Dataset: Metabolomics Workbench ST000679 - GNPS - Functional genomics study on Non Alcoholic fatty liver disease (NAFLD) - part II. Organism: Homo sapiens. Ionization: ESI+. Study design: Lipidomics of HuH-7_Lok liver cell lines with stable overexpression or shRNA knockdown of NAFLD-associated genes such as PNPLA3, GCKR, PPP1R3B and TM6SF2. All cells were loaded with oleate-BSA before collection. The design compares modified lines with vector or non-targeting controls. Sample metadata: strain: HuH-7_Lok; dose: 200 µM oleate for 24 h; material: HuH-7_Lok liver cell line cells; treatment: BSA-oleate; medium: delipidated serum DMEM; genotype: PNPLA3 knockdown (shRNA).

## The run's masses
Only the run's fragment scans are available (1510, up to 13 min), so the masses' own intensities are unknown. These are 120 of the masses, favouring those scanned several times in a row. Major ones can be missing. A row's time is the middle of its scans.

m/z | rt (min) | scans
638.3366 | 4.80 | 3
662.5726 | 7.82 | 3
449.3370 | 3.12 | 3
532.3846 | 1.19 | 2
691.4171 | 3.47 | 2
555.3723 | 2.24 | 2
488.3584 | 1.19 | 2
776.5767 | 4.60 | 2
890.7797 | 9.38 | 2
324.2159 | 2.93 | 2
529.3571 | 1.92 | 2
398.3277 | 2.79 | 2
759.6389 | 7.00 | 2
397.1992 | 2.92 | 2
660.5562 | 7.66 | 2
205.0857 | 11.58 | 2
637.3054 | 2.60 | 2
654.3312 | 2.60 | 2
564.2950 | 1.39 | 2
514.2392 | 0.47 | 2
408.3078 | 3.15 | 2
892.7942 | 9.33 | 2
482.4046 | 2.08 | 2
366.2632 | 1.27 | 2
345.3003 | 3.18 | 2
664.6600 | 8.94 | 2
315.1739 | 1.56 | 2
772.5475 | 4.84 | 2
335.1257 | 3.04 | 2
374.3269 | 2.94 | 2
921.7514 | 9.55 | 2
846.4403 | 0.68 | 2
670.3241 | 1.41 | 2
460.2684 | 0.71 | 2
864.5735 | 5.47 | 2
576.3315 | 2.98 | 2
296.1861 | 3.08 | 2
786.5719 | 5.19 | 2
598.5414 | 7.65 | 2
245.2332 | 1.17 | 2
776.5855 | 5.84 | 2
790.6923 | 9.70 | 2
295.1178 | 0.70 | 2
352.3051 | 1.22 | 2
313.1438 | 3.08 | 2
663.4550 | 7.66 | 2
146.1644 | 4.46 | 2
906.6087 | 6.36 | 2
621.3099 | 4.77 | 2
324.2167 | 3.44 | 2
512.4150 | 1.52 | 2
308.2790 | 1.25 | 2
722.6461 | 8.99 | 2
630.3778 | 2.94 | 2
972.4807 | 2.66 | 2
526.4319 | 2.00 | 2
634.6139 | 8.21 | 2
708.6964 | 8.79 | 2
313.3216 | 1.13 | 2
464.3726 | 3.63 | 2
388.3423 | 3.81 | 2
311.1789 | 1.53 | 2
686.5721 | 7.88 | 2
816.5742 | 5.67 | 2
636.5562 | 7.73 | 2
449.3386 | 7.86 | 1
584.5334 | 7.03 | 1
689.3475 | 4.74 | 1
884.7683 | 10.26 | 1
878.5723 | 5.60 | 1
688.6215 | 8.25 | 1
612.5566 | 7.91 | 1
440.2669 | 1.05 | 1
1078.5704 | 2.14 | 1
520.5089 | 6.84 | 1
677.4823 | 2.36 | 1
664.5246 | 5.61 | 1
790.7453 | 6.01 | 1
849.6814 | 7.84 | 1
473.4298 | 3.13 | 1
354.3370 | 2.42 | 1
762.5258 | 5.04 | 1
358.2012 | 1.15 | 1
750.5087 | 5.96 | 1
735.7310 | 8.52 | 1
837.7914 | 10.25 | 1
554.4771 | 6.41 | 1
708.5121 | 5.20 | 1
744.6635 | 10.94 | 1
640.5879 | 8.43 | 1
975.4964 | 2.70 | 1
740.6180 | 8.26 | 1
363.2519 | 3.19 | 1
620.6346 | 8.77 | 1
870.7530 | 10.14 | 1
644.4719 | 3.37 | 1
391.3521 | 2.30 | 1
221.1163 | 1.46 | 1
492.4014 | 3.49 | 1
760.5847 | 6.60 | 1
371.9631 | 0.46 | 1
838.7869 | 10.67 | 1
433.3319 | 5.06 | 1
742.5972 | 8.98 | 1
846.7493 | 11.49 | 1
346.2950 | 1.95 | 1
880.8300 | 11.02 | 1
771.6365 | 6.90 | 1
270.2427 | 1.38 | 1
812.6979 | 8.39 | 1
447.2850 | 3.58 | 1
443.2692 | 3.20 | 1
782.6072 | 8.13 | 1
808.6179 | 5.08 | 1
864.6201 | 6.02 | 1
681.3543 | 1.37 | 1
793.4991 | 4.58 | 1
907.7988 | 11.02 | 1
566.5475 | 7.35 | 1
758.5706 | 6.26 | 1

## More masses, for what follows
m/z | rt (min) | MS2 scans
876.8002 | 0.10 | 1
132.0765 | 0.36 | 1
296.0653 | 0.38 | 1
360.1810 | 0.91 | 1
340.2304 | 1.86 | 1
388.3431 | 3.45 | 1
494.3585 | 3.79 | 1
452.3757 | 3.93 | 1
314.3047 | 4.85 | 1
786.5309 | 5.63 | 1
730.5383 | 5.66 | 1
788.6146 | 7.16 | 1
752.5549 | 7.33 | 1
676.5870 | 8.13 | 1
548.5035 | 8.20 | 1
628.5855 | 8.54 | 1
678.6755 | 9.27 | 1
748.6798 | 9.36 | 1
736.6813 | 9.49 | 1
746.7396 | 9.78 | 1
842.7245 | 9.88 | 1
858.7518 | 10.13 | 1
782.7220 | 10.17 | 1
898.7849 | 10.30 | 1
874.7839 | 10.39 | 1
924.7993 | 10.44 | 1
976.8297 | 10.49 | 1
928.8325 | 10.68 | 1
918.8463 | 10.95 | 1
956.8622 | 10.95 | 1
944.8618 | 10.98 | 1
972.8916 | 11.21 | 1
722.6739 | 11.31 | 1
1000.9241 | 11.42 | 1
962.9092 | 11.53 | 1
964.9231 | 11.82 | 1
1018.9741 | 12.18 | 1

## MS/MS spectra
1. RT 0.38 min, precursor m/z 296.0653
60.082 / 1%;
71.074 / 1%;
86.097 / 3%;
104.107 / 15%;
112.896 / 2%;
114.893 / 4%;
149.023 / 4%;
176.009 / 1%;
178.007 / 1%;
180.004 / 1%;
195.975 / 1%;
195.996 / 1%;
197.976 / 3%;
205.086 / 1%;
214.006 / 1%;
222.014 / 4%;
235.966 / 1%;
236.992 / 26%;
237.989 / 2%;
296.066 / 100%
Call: [M+K]+ of C8H20NO6P, probably Glycero-3-phosphocholine, C[N+](C)(C)CCOP(=O)([O-])OCC(O)CO. Estimated probability 0.84. Class: Glycerophospholipids. This scan alone may not settle the call.
Possible structures for C8H20NO6P [M+K]+ (probability):
0.84 Glycero-3-phosphocholine, C[N+](C)(C)CCOP(=O)([O-])OCC(O)CO
0.16 something else
Peak assignments:
m/z 296.066 C8H20KNO6P+ precursor
m/z 237.989 C4H10KNO6P+ loss of C4H10
m/z 236.992 C5H11KO6P+ (*CCOP(=O)([O-])OCC(O)CO)
m/z 104.107 C5H14NO+ choline
m/z 86.097 C5H12N+

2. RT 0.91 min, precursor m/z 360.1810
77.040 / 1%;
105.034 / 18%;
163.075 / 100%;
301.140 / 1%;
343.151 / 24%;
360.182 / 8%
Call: Tentatively Di(propylene glycol) dibenzoate, CC(COCC(C)OC(=O)c1ccccc1)OC(=O)c1ccccc1 or a related isomer (C20H22O5, [M+NH4]+). Estimated probability 0.58.
Possible structures for C20H22O5 [M+NH4]+ (probability):
0.40 Di(propylene glycol) dibenzoate, CC(COCC(C)OC(=O)c1ccccc1)OC(=O)c1ccccc1
0.08 3-(3-benzoyloxypropoxy)propyl benzoate, O=C(OCCCOCCCOC(=O)c1ccccc1)c1ccccc1
0.04 2-(2-benzoyloxypropoxy)propyl benzoate, CC(COC(=O)c1ccccc1)OCC(C)OC(=O)c1ccccc1
0.03 2-(1-benzoyloxypropan-2-yloxy)propyl benzoate, CC(COC(=O)c1ccccc1)OC(C)COC(=O)c1ccccc1
0.45 something else
Peak assignments:
m/z 360.182 C20H26NO5+ precursor
m/z 163.075 C10H11O2+ loss of C10H15NO3
m/z 105.034 C7H5O+

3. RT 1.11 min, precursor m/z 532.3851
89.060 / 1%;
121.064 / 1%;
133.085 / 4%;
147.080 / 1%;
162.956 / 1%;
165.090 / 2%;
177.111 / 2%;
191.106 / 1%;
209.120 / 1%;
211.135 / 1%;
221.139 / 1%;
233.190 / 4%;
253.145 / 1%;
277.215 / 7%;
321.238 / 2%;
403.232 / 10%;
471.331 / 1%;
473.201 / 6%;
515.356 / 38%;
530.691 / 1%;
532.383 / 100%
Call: [M+NH4]+ of C28H50O8, probably CC(C)(C)CC(C)(C)c1ccc(OCCOCCOCCOCCOCCOCCOCCO)cc1. Estimated probability 0.73. Class: Benzene and substituted derivatives.
Possible structures for C28H50O8 [M+NH4]+ (probability):
0.73 CC(C)(C)CC(C)(C)c1ccc(OCCOCCOCCOCCOCCOCCOCCO)cc1
0.03 CCCCCC(C)(C)c1ccc(OCCOCCOCCOCCOCCOCCOCCO)cc1
0.24 something else
Peak assignments:
m/z 532.383 C28H54NO8+ precursor
m/z 515.356 C28H51O8+ loss of NH3
m/z 403.232 C20H35O8+ (*c1ccc(OCCOCCOCCOCCOCCOCCOCCO)cc1)
m/z 277.215 C18H29O2+ (*CCOCCOc1ccc(C(C)(C)CC(C)(C)C)cc1)
m/z 233.190 C16H25O+ (*CCOc1ccc(C(C)(C)CC(C)(C)C)cc1)

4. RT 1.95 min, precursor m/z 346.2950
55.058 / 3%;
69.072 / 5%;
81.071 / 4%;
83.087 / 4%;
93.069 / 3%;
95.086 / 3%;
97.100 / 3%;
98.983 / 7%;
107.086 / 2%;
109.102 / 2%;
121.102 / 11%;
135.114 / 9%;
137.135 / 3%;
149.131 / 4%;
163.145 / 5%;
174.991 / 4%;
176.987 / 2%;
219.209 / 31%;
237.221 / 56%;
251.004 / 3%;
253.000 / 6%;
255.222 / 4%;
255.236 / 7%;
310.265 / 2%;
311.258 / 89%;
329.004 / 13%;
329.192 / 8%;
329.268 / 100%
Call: A weak lead: MG 16:1, C19H36O4, [M+NH4]+. Another ion of the same compound would help confirm this. Estimated probability 0.54.
Peak assignments:
m/z 329.268 C19H37O4+ loss of NH3
m/z 311.258 C19H35O3+ loss of H2O + NH3
m/z 237.221 C16H29O+
m/z 121.102 C9H13+

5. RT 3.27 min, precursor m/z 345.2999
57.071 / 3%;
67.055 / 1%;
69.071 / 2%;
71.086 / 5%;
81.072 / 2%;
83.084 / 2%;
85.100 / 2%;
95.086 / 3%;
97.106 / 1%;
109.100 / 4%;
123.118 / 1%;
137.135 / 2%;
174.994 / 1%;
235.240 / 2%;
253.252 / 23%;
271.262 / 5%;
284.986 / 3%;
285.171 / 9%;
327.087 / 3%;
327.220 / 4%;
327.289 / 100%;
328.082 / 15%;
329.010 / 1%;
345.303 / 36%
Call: A weak lead: MG 17:0, C20H40O4, [M+H]+. Estimated probability 0.62.
Peak assignments:
m/z 345.303 C20H41O4+ precursor
m/z 327.289 C20H39O3+ loss of H2O
m/z 271.262 C17H35O2+ loss of C3H6O2
m/z 253.252 C17H33O+ loss of C3H8O3
m/z 71.086 C5H11+

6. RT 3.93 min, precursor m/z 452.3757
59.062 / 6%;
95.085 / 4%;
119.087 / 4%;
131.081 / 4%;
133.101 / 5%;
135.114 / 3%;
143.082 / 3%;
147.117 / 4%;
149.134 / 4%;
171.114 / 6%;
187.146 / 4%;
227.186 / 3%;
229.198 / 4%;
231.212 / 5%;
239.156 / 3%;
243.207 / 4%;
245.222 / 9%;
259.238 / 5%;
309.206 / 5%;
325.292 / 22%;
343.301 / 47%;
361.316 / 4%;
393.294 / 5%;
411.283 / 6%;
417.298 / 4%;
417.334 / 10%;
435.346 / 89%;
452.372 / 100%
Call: Likely the lipid MG 24:4 (C27H46O4, [M+NH4]+). Estimated probability 0.88.
Peak assignments:
m/z 452.372 C27H50NO4+ precursor
m/z 435.346 C27H47O4+ loss of NH3
m/z 417.334 C27H45O3+ loss of H2O + NH3
m/z 343.301 C24H39O+
m/z 309.206 C18H29O4+ loss of C9H21N
m/z 231.212 C17H27+
m/z 147.117 C11H15+
m/z 133.101 C10H13+
m/z 95.085 C7H11+

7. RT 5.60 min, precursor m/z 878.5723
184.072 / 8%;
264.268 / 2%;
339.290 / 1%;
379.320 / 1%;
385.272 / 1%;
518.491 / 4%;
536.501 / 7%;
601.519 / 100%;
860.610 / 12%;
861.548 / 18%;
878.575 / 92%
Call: Level 3: PI 36:3 | C45H81O13P | [M+NH4]+.
Peak assignments:
m/z 878.575 C45H85NO13P+ precursor
m/z 861.548 C45H82O13P+ loss of NH3
m/z 601.519 C39H69O4+
m/z 536.501 C34H66NO3+

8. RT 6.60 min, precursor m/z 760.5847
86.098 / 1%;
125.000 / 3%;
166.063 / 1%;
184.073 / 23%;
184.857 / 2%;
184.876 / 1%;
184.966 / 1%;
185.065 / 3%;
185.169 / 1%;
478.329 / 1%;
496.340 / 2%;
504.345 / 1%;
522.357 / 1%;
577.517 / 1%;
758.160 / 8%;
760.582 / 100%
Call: Lipid: PC 34:1 (C42H82NO8P, [M+H]+).
Peak assignments:
m/z 760.582 C42H83NO8P+ precursor
m/z 577.517 C37H69O4+ loss of C5H14NO4P
m/z 522.357 C26H53NO7P+
m/z 504.345 C26H51NO6P+
m/z 496.340 C24H51NO7P+
m/z 184.073 C5H15NO4P+
m/z 125.000 C2H6O4P+

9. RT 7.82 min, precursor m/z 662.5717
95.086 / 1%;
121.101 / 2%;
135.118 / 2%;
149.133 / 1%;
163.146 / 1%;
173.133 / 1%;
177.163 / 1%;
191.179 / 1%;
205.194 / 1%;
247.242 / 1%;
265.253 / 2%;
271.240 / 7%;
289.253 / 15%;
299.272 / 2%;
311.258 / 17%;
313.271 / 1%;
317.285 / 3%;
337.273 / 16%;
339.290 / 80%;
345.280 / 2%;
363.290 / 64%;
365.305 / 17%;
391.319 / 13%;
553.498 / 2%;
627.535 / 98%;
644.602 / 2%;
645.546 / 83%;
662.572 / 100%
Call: Level 3: DG 18:1_20:3 | C41H72O5 | [M+NH4]+.
Peak assignments:
m/z 662.572 C41H76NO5+ precursor
m/z 645.546 C41H73O5+ loss of NH3
m/z 627.535 C41H71O4+ loss of H2O + NH3
m/z 391.319 C25H43O3+
m/z 365.305 C23H41O3+
m/z 363.290 C23H39O3+
m/z 339.290 C21H39O3+
m/z 337.273 C21H37O3+
m/z 311.258 C19H35O3+
m/z 289.253 C20H33O+

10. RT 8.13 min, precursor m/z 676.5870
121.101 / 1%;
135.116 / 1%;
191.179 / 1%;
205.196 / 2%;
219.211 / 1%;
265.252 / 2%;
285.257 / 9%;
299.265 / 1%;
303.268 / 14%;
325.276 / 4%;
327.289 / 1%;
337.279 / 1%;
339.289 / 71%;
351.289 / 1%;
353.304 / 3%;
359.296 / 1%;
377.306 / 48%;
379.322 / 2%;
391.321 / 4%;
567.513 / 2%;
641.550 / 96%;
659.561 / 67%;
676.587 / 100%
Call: diacylglycerol; DG 18:1_21:3; C42H74O5; [M+NH4]+.
Peak assignments:
m/z 676.587 C42H78NO5+ precursor
m/z 659.561 C42H75O5+ loss of NH3
m/z 641.550 C42H73O4+ loss of H2O + NH3
m/z 377.306 C24H41O3+
m/z 339.289 C21H39O3+
m/z 303.268 C21H35O+
m/z 285.257 C21H33+

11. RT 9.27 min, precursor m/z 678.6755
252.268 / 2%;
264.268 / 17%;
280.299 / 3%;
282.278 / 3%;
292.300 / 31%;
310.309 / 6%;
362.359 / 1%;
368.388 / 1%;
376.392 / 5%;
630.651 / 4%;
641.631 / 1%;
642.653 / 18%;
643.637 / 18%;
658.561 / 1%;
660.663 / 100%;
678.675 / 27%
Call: A weak lead: Cer 44:1;O2, C44H87NO3, [M+H]+. Estimated probability 0.65.
Peak assignments:
m/z 678.675 C44H88NO3+ precursor
m/z 660.663 C44H86NO2+ loss of H2O
m/z 643.637 C44H83O2+ loss of H2O + NH3
m/z 642.653 C44H84NO+ loss of 2 H2O
m/z 630.651 C43H84NO+ loss of CH4O2
m/z 376.392 C26H50N+
m/z 310.309 C20H40NO+
m/z 292.300 C20H38N+
m/z 264.268 C18H34N+

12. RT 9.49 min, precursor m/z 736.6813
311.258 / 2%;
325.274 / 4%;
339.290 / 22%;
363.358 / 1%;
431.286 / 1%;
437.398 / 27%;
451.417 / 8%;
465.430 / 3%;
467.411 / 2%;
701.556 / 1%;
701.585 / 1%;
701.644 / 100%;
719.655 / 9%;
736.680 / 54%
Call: Level 3: DG 18:1_25:1 | C46H86O5 | [M+NH4]+.
Peak assignments:
m/z 736.680 C46H90NO5+ precursor
m/z 719.655 C46H87O5+ loss of NH3
m/z 701.644 C46H85O4+ loss of H2O + NH3
m/z 451.417 C29H55O3+
m/z 437.398 C28H53O3+
m/z 339.290 C21H39O3+
m/z 325.274 C20H37O3+

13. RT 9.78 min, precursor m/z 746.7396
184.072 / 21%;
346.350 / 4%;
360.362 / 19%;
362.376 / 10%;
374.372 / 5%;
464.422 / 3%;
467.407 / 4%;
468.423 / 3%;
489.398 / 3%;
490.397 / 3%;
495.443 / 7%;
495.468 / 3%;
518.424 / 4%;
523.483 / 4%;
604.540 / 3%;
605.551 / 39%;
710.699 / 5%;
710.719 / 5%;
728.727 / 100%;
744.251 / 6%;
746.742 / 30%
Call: Likely the lipid Cer 49:2;O2 (C49H95NO3, [M+H]+). Estimated probability 0.71.
Peak assignments:
m/z 746.742 C49H96NO3+ precursor
m/z 728.727 C49H94NO2+ loss of H2O
m/z 710.719 C49H92NO+ loss of 2 H2O
m/z 362.376 C25H48N+
m/z 360.362 C25H46N+

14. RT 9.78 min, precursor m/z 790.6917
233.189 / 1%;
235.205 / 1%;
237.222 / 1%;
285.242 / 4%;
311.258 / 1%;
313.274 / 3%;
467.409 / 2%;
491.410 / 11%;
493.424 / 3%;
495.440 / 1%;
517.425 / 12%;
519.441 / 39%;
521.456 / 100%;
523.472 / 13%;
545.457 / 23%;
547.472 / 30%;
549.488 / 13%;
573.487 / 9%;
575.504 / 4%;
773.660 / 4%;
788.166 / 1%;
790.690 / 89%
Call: triacylglycerol; TG 46:3; C49H88O6; [M+NH4]+.
Peak assignments:
m/z 790.690 C49H92NO6+ precursor
m/z 573.487 C37H65O4+
m/z 549.488 C35H65O4+
m/z 547.472 C35H63O4+
m/z 545.457 C35H61O4+
m/z 523.472 C33H63O4+
m/z 521.456 C33H61O4+
m/z 519.441 C33H59O4+
m/z 517.425 C33H57O4+
m/z 491.410 C31H55O4+

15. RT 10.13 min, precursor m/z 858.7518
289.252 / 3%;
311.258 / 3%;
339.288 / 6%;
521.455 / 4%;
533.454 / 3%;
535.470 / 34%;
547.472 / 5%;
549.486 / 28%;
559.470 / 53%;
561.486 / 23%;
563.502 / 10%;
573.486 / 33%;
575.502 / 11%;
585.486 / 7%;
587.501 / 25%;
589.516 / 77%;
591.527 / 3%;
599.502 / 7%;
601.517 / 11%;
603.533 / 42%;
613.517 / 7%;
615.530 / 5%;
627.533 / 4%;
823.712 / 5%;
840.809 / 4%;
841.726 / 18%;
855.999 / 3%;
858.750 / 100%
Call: Lipid: TG 51:4 (C54H96O6, [M+NH4]+). Sum composition; the individual chains are not resolved.
Peak assignments:
m/z 858.750 C54H100NO6+ precursor
m/z 841.726 C54H97O6+ loss of NH3
m/z 627.533 C41H71O4+
m/z 613.517 C40H69O4+
m/z 603.533 C39H71O4+
m/z 601.517 C39H69O4+
m/z 599.502 C39H67O4+
m/z 589.516 C38H69O4+
m/z 587.501 C38H67O4+
m/z 585.486 C38H65O4+
m/z 575.502 C37H67O4+
m/z 573.486 C37H65O4+
m/z 563.502 C36H67O4+
m/z 561.486 C36H65O4+
m/z 559.470 C36H63O4+
m/z 549.486 C35H65O4+
m/z 547.472 C35H63O4+
m/z 535.470 C34H63O4+
m/z 521.455 C33H61O4+
m/z 339.288 C21H39O3+

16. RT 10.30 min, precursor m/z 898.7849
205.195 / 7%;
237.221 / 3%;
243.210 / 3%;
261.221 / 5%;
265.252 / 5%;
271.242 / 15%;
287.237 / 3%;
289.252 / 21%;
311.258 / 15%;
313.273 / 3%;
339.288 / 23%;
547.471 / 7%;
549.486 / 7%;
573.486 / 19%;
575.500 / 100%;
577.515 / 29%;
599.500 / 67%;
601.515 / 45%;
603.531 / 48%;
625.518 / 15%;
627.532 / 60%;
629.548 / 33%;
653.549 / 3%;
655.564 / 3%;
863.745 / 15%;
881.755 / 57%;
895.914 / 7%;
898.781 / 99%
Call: triacylglycerol; TG 54:5; C57H100O6; [M+NH4]+.
Peak assignments:
m/z 898.781 C57H104NO6+ precursor
m/z 881.755 C57H101O6+ loss of NH3
m/z 863.745 C57H99O5+ loss of H2O + NH3
m/z 629.548 C41H73O4+
m/z 627.532 C41H71O4+
m/z 625.518 C41H69O4+
m/z 603.531 C39H71O4+
m/z 599.500 C39H67O4+
m/z 573.486 C37H65O4+
m/z 549.486 C35H65O4+
m/z 547.471 C35H63O4+
m/z 339.288 C21H39O3+
m/z 311.258 C19H35O3+
m/z 289.252 C20H33O+
m/z 271.242 C20H31+
m/z 265.252 C18H33O+
m/z 261.221 C18H29O+
m/z 205.195 C15H25+

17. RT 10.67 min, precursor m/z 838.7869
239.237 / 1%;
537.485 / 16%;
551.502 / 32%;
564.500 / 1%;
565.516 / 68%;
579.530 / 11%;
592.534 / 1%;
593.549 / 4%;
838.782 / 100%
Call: [M+NH4]+ of TG 49:0, C52H100O6 (rule-based lipid annotation).
Peak assignments:
m/z 838.782 C52H104NO6+ precursor
m/z 593.549 C38H73O4+
m/z 565.516 C36H69O4+
m/z 551.502 C35H67O4+
m/z 537.485 C34H65O4+

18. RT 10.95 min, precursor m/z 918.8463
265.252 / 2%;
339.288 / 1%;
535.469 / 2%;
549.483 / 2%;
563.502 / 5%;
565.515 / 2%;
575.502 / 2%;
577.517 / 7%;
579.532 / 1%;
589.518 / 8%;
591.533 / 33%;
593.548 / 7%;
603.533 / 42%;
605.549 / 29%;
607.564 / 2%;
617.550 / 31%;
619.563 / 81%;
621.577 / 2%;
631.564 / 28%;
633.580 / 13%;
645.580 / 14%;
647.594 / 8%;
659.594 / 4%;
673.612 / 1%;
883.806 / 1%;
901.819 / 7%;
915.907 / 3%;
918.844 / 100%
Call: triacylglycerol; TG 55:2; C58H108O6; [M+NH4]+.
Peak assignments:
m/z 918.844 C58H112NO6+ precursor
m/z 901.819 C58H109O6+ loss of NH3
m/z 659.594 C43H79O4+
m/z 647.594 C42H79O4+
m/z 645.580 C42H77O4+
m/z 633.580 C41H77O4+
m/z 631.564 C41H75O4+
m/z 619.563 C40H75O4+
m/z 617.550 C40H73O4+
m/z 605.549 C39H73O4+
m/z 603.533 C39H71O4+
m/z 593.548 C38H73O4+
m/z 591.533 C38H71O4+
m/z 589.518 C38H69O4+
m/z 577.517 C37H69O4+
m/z 563.502 C36H67O4+

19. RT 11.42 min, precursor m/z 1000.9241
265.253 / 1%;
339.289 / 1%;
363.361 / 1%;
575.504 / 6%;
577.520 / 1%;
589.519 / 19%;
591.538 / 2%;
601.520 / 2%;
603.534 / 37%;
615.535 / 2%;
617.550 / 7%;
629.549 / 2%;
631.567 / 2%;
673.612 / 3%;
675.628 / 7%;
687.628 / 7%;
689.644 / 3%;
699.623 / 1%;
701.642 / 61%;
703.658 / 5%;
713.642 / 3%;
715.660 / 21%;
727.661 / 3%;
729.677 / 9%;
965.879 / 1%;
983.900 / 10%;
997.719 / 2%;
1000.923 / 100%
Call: [M+NH4]+ of TG 61:3, C64H118O6 (rule-based lipid annotation). Only the total of carbons and double bonds is known.
Peak assignments:
m/z 1000.923 C64H122NO6+ precursor
m/z 983.900 C64H119O6+ loss of NH3
m/z 729.677 C48H89O4+
m/z 727.661 C48H87O4+
m/z 715.660 C47H87O4+
m/z 713.642 C47H85O4+
m/z 703.658 C46H87O4+
m/z 701.642 C46H85O4+
m/z 689.644 C45H85O4+
m/z 687.628 C45H83O4+
m/z 675.628 C44H83O4+
m/z 673.612 C44H81O4+
m/z 617.550 C40H73O4+
m/z 603.534 C39H71O4+
m/z 589.519 C38H69O4+
m/z 575.504 C37H67O4+

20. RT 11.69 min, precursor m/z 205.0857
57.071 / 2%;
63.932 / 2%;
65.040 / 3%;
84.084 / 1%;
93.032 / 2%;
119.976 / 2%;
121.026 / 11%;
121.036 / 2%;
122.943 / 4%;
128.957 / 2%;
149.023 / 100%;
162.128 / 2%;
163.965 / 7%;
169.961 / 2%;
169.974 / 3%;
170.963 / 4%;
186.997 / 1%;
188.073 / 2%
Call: Likely Monobutyl phthalate, CCCCOC(=O)c1ccccc1C(=O)O or a close isomer (C12H14O4, [M+H-H2O]+). Estimated probability 0.83. Class: Benzene and substituted derivatives.
Possible structures for C12H14O4 [M+H-H2O]+ (probability):
0.39 Monobutyl phthalate, CCCCOC(=O)c1ccccc1C(=O)O
0.61 something else
Peak assignments:
m/z 149.023 C8H5O3+ loss of C4H8

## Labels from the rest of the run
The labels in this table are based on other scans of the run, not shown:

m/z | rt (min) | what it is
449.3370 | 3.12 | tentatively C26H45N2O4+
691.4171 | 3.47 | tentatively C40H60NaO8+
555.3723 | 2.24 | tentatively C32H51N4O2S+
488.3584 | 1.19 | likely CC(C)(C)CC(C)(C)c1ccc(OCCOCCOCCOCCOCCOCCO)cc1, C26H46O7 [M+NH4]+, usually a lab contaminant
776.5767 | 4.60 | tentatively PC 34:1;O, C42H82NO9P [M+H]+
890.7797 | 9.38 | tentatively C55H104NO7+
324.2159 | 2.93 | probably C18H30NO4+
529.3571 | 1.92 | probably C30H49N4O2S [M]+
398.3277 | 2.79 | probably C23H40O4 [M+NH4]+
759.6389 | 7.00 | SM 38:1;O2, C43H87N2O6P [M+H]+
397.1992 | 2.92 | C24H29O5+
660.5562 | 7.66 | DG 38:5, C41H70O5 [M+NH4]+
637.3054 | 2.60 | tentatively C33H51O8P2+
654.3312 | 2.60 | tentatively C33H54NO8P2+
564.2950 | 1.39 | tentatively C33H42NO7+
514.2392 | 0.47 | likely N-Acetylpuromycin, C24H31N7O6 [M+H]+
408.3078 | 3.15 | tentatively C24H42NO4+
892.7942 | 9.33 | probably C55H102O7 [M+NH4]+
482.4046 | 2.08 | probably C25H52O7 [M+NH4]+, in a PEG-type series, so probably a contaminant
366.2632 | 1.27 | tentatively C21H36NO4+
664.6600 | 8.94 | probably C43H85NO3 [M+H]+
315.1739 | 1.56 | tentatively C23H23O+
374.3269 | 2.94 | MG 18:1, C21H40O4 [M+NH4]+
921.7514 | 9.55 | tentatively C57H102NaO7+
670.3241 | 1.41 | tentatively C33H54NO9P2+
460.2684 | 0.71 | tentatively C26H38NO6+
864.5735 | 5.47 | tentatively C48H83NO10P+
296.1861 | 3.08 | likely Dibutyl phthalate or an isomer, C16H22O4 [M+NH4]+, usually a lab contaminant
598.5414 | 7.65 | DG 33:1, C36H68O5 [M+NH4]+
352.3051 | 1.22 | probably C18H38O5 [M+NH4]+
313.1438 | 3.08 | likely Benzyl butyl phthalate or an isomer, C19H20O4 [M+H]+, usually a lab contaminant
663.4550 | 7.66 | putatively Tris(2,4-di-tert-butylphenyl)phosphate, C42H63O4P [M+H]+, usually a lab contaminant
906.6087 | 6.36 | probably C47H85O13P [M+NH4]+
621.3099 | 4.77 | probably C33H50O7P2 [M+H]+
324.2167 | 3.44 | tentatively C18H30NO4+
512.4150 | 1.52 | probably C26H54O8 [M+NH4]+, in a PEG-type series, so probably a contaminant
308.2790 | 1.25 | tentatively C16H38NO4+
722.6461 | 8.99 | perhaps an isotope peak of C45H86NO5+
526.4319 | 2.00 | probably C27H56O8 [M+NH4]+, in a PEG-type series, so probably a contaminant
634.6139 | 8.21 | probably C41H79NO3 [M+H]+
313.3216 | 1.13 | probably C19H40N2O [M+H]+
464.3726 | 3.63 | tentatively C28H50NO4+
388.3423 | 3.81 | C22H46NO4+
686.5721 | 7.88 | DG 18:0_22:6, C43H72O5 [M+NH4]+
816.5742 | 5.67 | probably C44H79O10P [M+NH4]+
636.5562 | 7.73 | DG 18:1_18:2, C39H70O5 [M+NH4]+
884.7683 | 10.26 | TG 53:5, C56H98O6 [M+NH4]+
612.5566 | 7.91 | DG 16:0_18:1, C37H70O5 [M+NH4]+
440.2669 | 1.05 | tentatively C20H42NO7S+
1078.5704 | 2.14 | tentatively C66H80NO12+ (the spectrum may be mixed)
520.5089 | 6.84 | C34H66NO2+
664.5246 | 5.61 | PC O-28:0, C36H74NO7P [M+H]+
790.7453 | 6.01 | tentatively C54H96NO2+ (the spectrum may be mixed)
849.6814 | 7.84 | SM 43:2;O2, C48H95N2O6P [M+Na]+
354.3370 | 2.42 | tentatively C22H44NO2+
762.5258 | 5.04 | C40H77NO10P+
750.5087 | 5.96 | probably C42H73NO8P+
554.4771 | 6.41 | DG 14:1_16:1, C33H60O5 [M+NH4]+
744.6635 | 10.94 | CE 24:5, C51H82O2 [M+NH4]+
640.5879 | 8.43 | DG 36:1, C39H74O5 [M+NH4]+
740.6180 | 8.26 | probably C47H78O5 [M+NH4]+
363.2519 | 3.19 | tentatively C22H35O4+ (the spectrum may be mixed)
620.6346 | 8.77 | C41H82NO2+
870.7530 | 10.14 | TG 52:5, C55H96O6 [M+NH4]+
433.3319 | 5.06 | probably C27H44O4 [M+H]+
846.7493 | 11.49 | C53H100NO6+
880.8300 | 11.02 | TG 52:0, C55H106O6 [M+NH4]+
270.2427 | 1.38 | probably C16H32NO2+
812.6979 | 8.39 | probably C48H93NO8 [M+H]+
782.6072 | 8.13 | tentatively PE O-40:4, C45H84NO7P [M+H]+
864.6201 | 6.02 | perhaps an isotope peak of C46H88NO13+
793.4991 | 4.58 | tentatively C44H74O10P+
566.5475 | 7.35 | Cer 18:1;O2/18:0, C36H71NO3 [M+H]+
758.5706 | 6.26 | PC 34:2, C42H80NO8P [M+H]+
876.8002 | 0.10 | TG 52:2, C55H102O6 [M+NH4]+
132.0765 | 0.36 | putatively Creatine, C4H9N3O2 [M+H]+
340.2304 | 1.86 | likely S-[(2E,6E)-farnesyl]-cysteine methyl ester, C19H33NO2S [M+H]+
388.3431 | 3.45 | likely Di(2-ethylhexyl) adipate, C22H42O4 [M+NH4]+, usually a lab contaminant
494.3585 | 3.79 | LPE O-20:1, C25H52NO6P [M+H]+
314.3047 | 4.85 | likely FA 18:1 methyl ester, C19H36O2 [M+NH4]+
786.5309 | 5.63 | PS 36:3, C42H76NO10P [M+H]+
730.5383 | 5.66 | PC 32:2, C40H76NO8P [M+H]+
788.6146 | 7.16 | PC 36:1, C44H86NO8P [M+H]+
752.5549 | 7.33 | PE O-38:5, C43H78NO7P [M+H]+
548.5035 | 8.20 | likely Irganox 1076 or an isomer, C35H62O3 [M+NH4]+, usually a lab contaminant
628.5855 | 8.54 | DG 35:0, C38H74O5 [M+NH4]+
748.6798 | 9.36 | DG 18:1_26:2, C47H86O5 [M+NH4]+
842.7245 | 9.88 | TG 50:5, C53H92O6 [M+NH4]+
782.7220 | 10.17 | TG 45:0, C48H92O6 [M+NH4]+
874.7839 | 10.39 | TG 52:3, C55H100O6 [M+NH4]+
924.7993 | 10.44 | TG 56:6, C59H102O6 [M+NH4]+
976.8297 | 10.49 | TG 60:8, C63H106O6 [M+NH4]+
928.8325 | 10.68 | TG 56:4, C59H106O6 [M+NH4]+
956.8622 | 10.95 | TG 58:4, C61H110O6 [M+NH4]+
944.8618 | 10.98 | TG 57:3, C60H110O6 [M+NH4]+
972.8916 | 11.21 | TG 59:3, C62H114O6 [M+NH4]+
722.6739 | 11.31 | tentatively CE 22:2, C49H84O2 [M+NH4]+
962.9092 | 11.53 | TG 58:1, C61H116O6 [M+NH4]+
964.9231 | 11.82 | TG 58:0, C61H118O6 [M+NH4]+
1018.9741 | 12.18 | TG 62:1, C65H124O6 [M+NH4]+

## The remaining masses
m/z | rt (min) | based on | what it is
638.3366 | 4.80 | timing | probably [M+NH4]+ of the molecule that gives 621.3099 (C33H50O7P2)
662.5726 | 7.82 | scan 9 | DG 18:1_20:3, C41H72O5 [M+NH4]+
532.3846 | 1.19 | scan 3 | likely CC(C)(C)CC(C)(C)c1ccc(OCCOCCOCCOCCOCCOCCOCCO)cc1, C28H50O8 [M+NH4]+, usually a lab contaminant
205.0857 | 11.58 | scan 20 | likely Monobutyl phthalate or an isomer, C12H14O4 [M+H-H2O]+, usually a lab contaminant
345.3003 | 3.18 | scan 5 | tentatively MG 17:0, C20H40O4 [M+H]+
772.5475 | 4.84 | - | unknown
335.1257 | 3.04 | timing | probably [M+Na]+ of the molecule that gives 313.1438 (likely Benzyl butyl phthalate or an isomer), usually a lab contaminant
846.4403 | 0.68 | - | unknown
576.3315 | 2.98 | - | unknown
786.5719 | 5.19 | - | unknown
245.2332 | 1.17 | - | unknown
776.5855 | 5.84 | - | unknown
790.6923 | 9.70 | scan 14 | TG 46:3, C49H88O6 [M+NH4]+
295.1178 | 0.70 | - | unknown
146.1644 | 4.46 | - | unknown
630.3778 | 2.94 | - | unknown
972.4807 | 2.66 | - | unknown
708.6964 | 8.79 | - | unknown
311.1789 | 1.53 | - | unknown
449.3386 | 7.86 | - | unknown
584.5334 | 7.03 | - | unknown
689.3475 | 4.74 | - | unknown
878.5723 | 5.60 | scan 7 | PI 36:3, C45H81O13P [M+NH4]+
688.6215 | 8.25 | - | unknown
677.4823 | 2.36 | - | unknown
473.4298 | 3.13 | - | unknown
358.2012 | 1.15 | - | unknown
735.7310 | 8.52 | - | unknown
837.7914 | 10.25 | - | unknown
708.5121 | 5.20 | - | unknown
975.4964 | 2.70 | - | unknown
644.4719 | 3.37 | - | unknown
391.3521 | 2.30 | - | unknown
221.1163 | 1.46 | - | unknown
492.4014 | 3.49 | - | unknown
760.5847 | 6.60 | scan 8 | PC 34:1, C42H82NO8P [M+H]+
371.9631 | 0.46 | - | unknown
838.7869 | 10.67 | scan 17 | TG 49:0, C52H100O6 [M+NH4]+
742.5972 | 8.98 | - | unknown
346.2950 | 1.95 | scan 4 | tentatively MG 16:1, C19H36O4 [M+NH4]+
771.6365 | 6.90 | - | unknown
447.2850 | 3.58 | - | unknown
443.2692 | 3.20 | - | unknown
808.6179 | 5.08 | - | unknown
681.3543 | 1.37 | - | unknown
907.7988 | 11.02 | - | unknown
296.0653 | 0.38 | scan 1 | likely Glycero-3-phosphocholine, C8H20NO6P [M+K]+
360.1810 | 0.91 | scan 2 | tentatively Di(propylene glycol) dibenzoate or an isomer, C20H22O5 [M+NH4]+, usually a lab contaminant
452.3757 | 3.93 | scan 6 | likely MG 24:4, C27H46O4 [M+NH4]+
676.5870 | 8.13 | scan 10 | DG 18:1_21:3, C42H74O5 [M+NH4]+
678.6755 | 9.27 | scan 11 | tentatively Cer 44:1;O2, C44H87NO3 [M+H]+
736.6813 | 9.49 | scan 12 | DG 18:1_25:1, C46H86O5 [M+NH4]+
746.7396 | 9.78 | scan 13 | likely Cer 49:2;O2, C49H95NO3 [M+H]+
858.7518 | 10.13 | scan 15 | TG 51:4, C54H96O6 [M+NH4]+
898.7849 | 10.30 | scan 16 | TG 54:5, C57H100O6 [M+NH4]+
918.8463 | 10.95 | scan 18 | TG 55:2, C58H108O6 [M+NH4]+
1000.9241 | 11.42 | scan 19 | TG 61:3, C64H118O6 [M+NH4]+

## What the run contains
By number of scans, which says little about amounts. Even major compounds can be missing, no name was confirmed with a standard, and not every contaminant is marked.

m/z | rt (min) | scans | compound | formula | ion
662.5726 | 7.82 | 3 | DG 18:1_20:3 | C41H72O5 | [M+NH4]+
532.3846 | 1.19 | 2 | likely CC(C)(C)CC(C)(C)c1ccc(OCCOCCOCCOCCOCCOCCOCCO)cc1, usually a lab contaminant | C28H50O8 | [M+NH4]+
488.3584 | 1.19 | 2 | likely CC(C)(C)CC(C)(C)c1ccc(OCCOCCOCCOCCOCCOCCO)cc1, usually a lab contaminant | C26H46O7 | [M+NH4]+
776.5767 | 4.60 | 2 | tentatively PC 34:1;O | C42H82NO9P | [M+H]+
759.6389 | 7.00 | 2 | SM 38:1;O2 | C43H87N2O6P | [M+H]+
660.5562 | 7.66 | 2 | DG 38:5 | C41H70O5 | [M+NH4]+
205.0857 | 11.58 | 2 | likely Monobutyl phthalate or an isomer, usually a lab contaminant | C12H14O4 | [M+H-H2O]+
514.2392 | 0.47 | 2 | likely N-Acetylpuromycin | C24H31N7O6 | [M+H]+
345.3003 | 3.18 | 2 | tentatively MG 17:0 | C20H40O4 | [M+H]+
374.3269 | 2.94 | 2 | MG 18:1 | C21H40O4 | [M+NH4]+
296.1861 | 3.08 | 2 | likely Dibutyl phthalate or an isomer, usually a lab contaminant | C16H22O4 | [M+NH4]+
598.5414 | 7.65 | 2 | DG 33:1 | C36H68O5 | [M+NH4]+
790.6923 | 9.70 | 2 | TG 46:3 | C49H88O6 | [M+NH4]+
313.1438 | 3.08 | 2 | likely Benzyl butyl phthalate or an isomer, usually a lab contaminant | C19H20O4 | [M+H]+
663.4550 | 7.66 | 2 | putatively Tris(2,4-di-tert-butylphenyl)phosphate, usually a lab contaminant | C42H63O4P | [M+H]+
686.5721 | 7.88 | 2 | DG 18:0_22:6 | C43H72O5 | [M+NH4]+
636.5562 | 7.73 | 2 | DG 18:1_18:2 | C39H70O5 | [M+NH4]+
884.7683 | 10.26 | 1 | TG 53:5 | C56H98O6 | [M+NH4]+
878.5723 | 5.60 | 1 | PI 36:3 | C45H81O13P | [M+NH4]+
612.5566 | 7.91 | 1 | DG 16:0_18:1 | C37H70O5 | [M+NH4]+
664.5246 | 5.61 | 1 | PC O-28:0 | C36H74NO7P | [M+H]+
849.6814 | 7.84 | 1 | SM 43:2;O2 | C48H95N2O6P | [M+Na]+
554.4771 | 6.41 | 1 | DG 14:1_16:1 | C33H60O5 | [M+NH4]+
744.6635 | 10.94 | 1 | CE 24:5 | C51H82O2 | [M+NH4]+
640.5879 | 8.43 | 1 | DG 36:1 | C39H74O5 | [M+NH4]+
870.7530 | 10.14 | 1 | TG 52:5 | C55H96O6 | [M+NH4]+
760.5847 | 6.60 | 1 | PC 34:1 | C42H82NO8P | [M+H]+
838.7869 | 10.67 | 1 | TG 49:0 | C52H100O6 | [M+NH4]+
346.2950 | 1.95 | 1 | tentatively MG 16:1 | C19H36O4 | [M+NH4]+
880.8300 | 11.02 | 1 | TG 52:0 | C55H106O6 | [M+NH4]+
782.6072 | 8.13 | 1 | tentatively PE O-40:4 | C45H84NO7P | [M+H]+
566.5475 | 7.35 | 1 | Cer 18:1;O2/18:0 | C36H71NO3 | [M+H]+
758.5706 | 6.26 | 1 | PC 34:2 | C42H80NO8P | [M+H]+
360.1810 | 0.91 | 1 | tentatively Di(propylene glycol) dibenzoate or an isomer, usually a lab contaminant | C20H22O5 | [M+NH4]+
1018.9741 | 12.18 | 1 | TG 62:1 | C65H124O6 | [M+NH4]+
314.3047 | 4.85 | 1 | likely FA 18:1 methyl ester | C19H36O2 | [M+NH4]+
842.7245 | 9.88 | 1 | TG 50:5 | C53H92O6 | [M+NH4]+
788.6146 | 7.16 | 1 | PC 36:1 | C44H86NO8P | [M+H]+
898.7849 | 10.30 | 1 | TG 54:5 | C57H100O6 | [M+NH4]+
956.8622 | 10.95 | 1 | TG 58:4 | C61H110O6 | [M+NH4]+
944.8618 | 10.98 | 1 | TG 57:3 | C60H110O6 | [M+NH4]+
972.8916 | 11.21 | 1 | TG 59:3 | C62H114O6 | [M+NH4]+
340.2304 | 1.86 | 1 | likely S-[(2E,6E)-farnesyl]-cysteine methyl ester | C19H33NO2S | [M+H]+
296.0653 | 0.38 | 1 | likely Glycero-3-phosphocholine | C8H20NO6P | [M+K]+
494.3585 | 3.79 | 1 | LPE O-20:1 | C25H52NO6P | [M+H]+
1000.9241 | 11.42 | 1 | TG 61:3 | C64H118O6 | [M+NH4]+
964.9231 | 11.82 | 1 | TG 58:0 | C61H118O6 | [M+NH4]+
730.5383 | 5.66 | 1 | PC 32:2 | C40H76NO8P | [M+H]+
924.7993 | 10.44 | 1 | TG 56:6 | C59H102O6 | [M+NH4]+
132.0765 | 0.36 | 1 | putatively Creatine | C4H9N3O2 | [M+H]+
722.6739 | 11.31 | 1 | tentatively CE 22:2 | C49H84O2 | [M+NH4]+
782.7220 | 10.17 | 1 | TG 45:0 | C48H92O6 | [M+NH4]+
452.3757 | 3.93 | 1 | likely MG 24:4 | C27H46O4 | [M+NH4]+
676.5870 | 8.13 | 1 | DG 18:1_21:3 | C42H74O5 | [M+NH4]+
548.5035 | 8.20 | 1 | likely Irganox 1076 or an isomer, usually a lab contaminant | C35H62O3 | [M+NH4]+
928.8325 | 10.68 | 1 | TG 56:4 | C59H106O6 | [M+NH4]+
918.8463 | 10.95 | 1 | TG 55:2 | C58H108O6 | [M+NH4]+
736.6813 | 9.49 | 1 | DG 18:1_25:1 | C46H86O5 | [M+NH4]+
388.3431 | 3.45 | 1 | likely Di(2-ethylhexyl) adipate, usually a lab contaminant | C22H42O4 | [M+NH4]+
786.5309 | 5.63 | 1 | PS 36:3 | C42H76NO10P | [M+H]+
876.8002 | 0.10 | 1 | TG 52:2 | C55H102O6 | [M+NH4]+
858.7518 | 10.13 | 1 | TG 51:4 | C54H96O6 | [M+NH4]+
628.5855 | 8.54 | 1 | DG 35:0 | C38H74O5 | [M+NH4]+
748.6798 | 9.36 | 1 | DG 18:1_26:2 | C47H86O5 | [M+NH4]+
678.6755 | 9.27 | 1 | tentatively Cer 44:1;O2 | C44H87NO3 | [M+H]+
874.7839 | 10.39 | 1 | TG 52:3 | C55H100O6 | [M+NH4]+
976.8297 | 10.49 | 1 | TG 60:8 | C63H106O6 | [M+NH4]+
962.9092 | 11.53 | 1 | TG 58:1 | C61H116O6 | [M+NH4]+
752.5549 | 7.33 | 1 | PE O-38:5 | C43H78NO7P | [M+H]+
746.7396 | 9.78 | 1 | likely Cer 49:2;O2 | C49H95NO3 | [M+H]+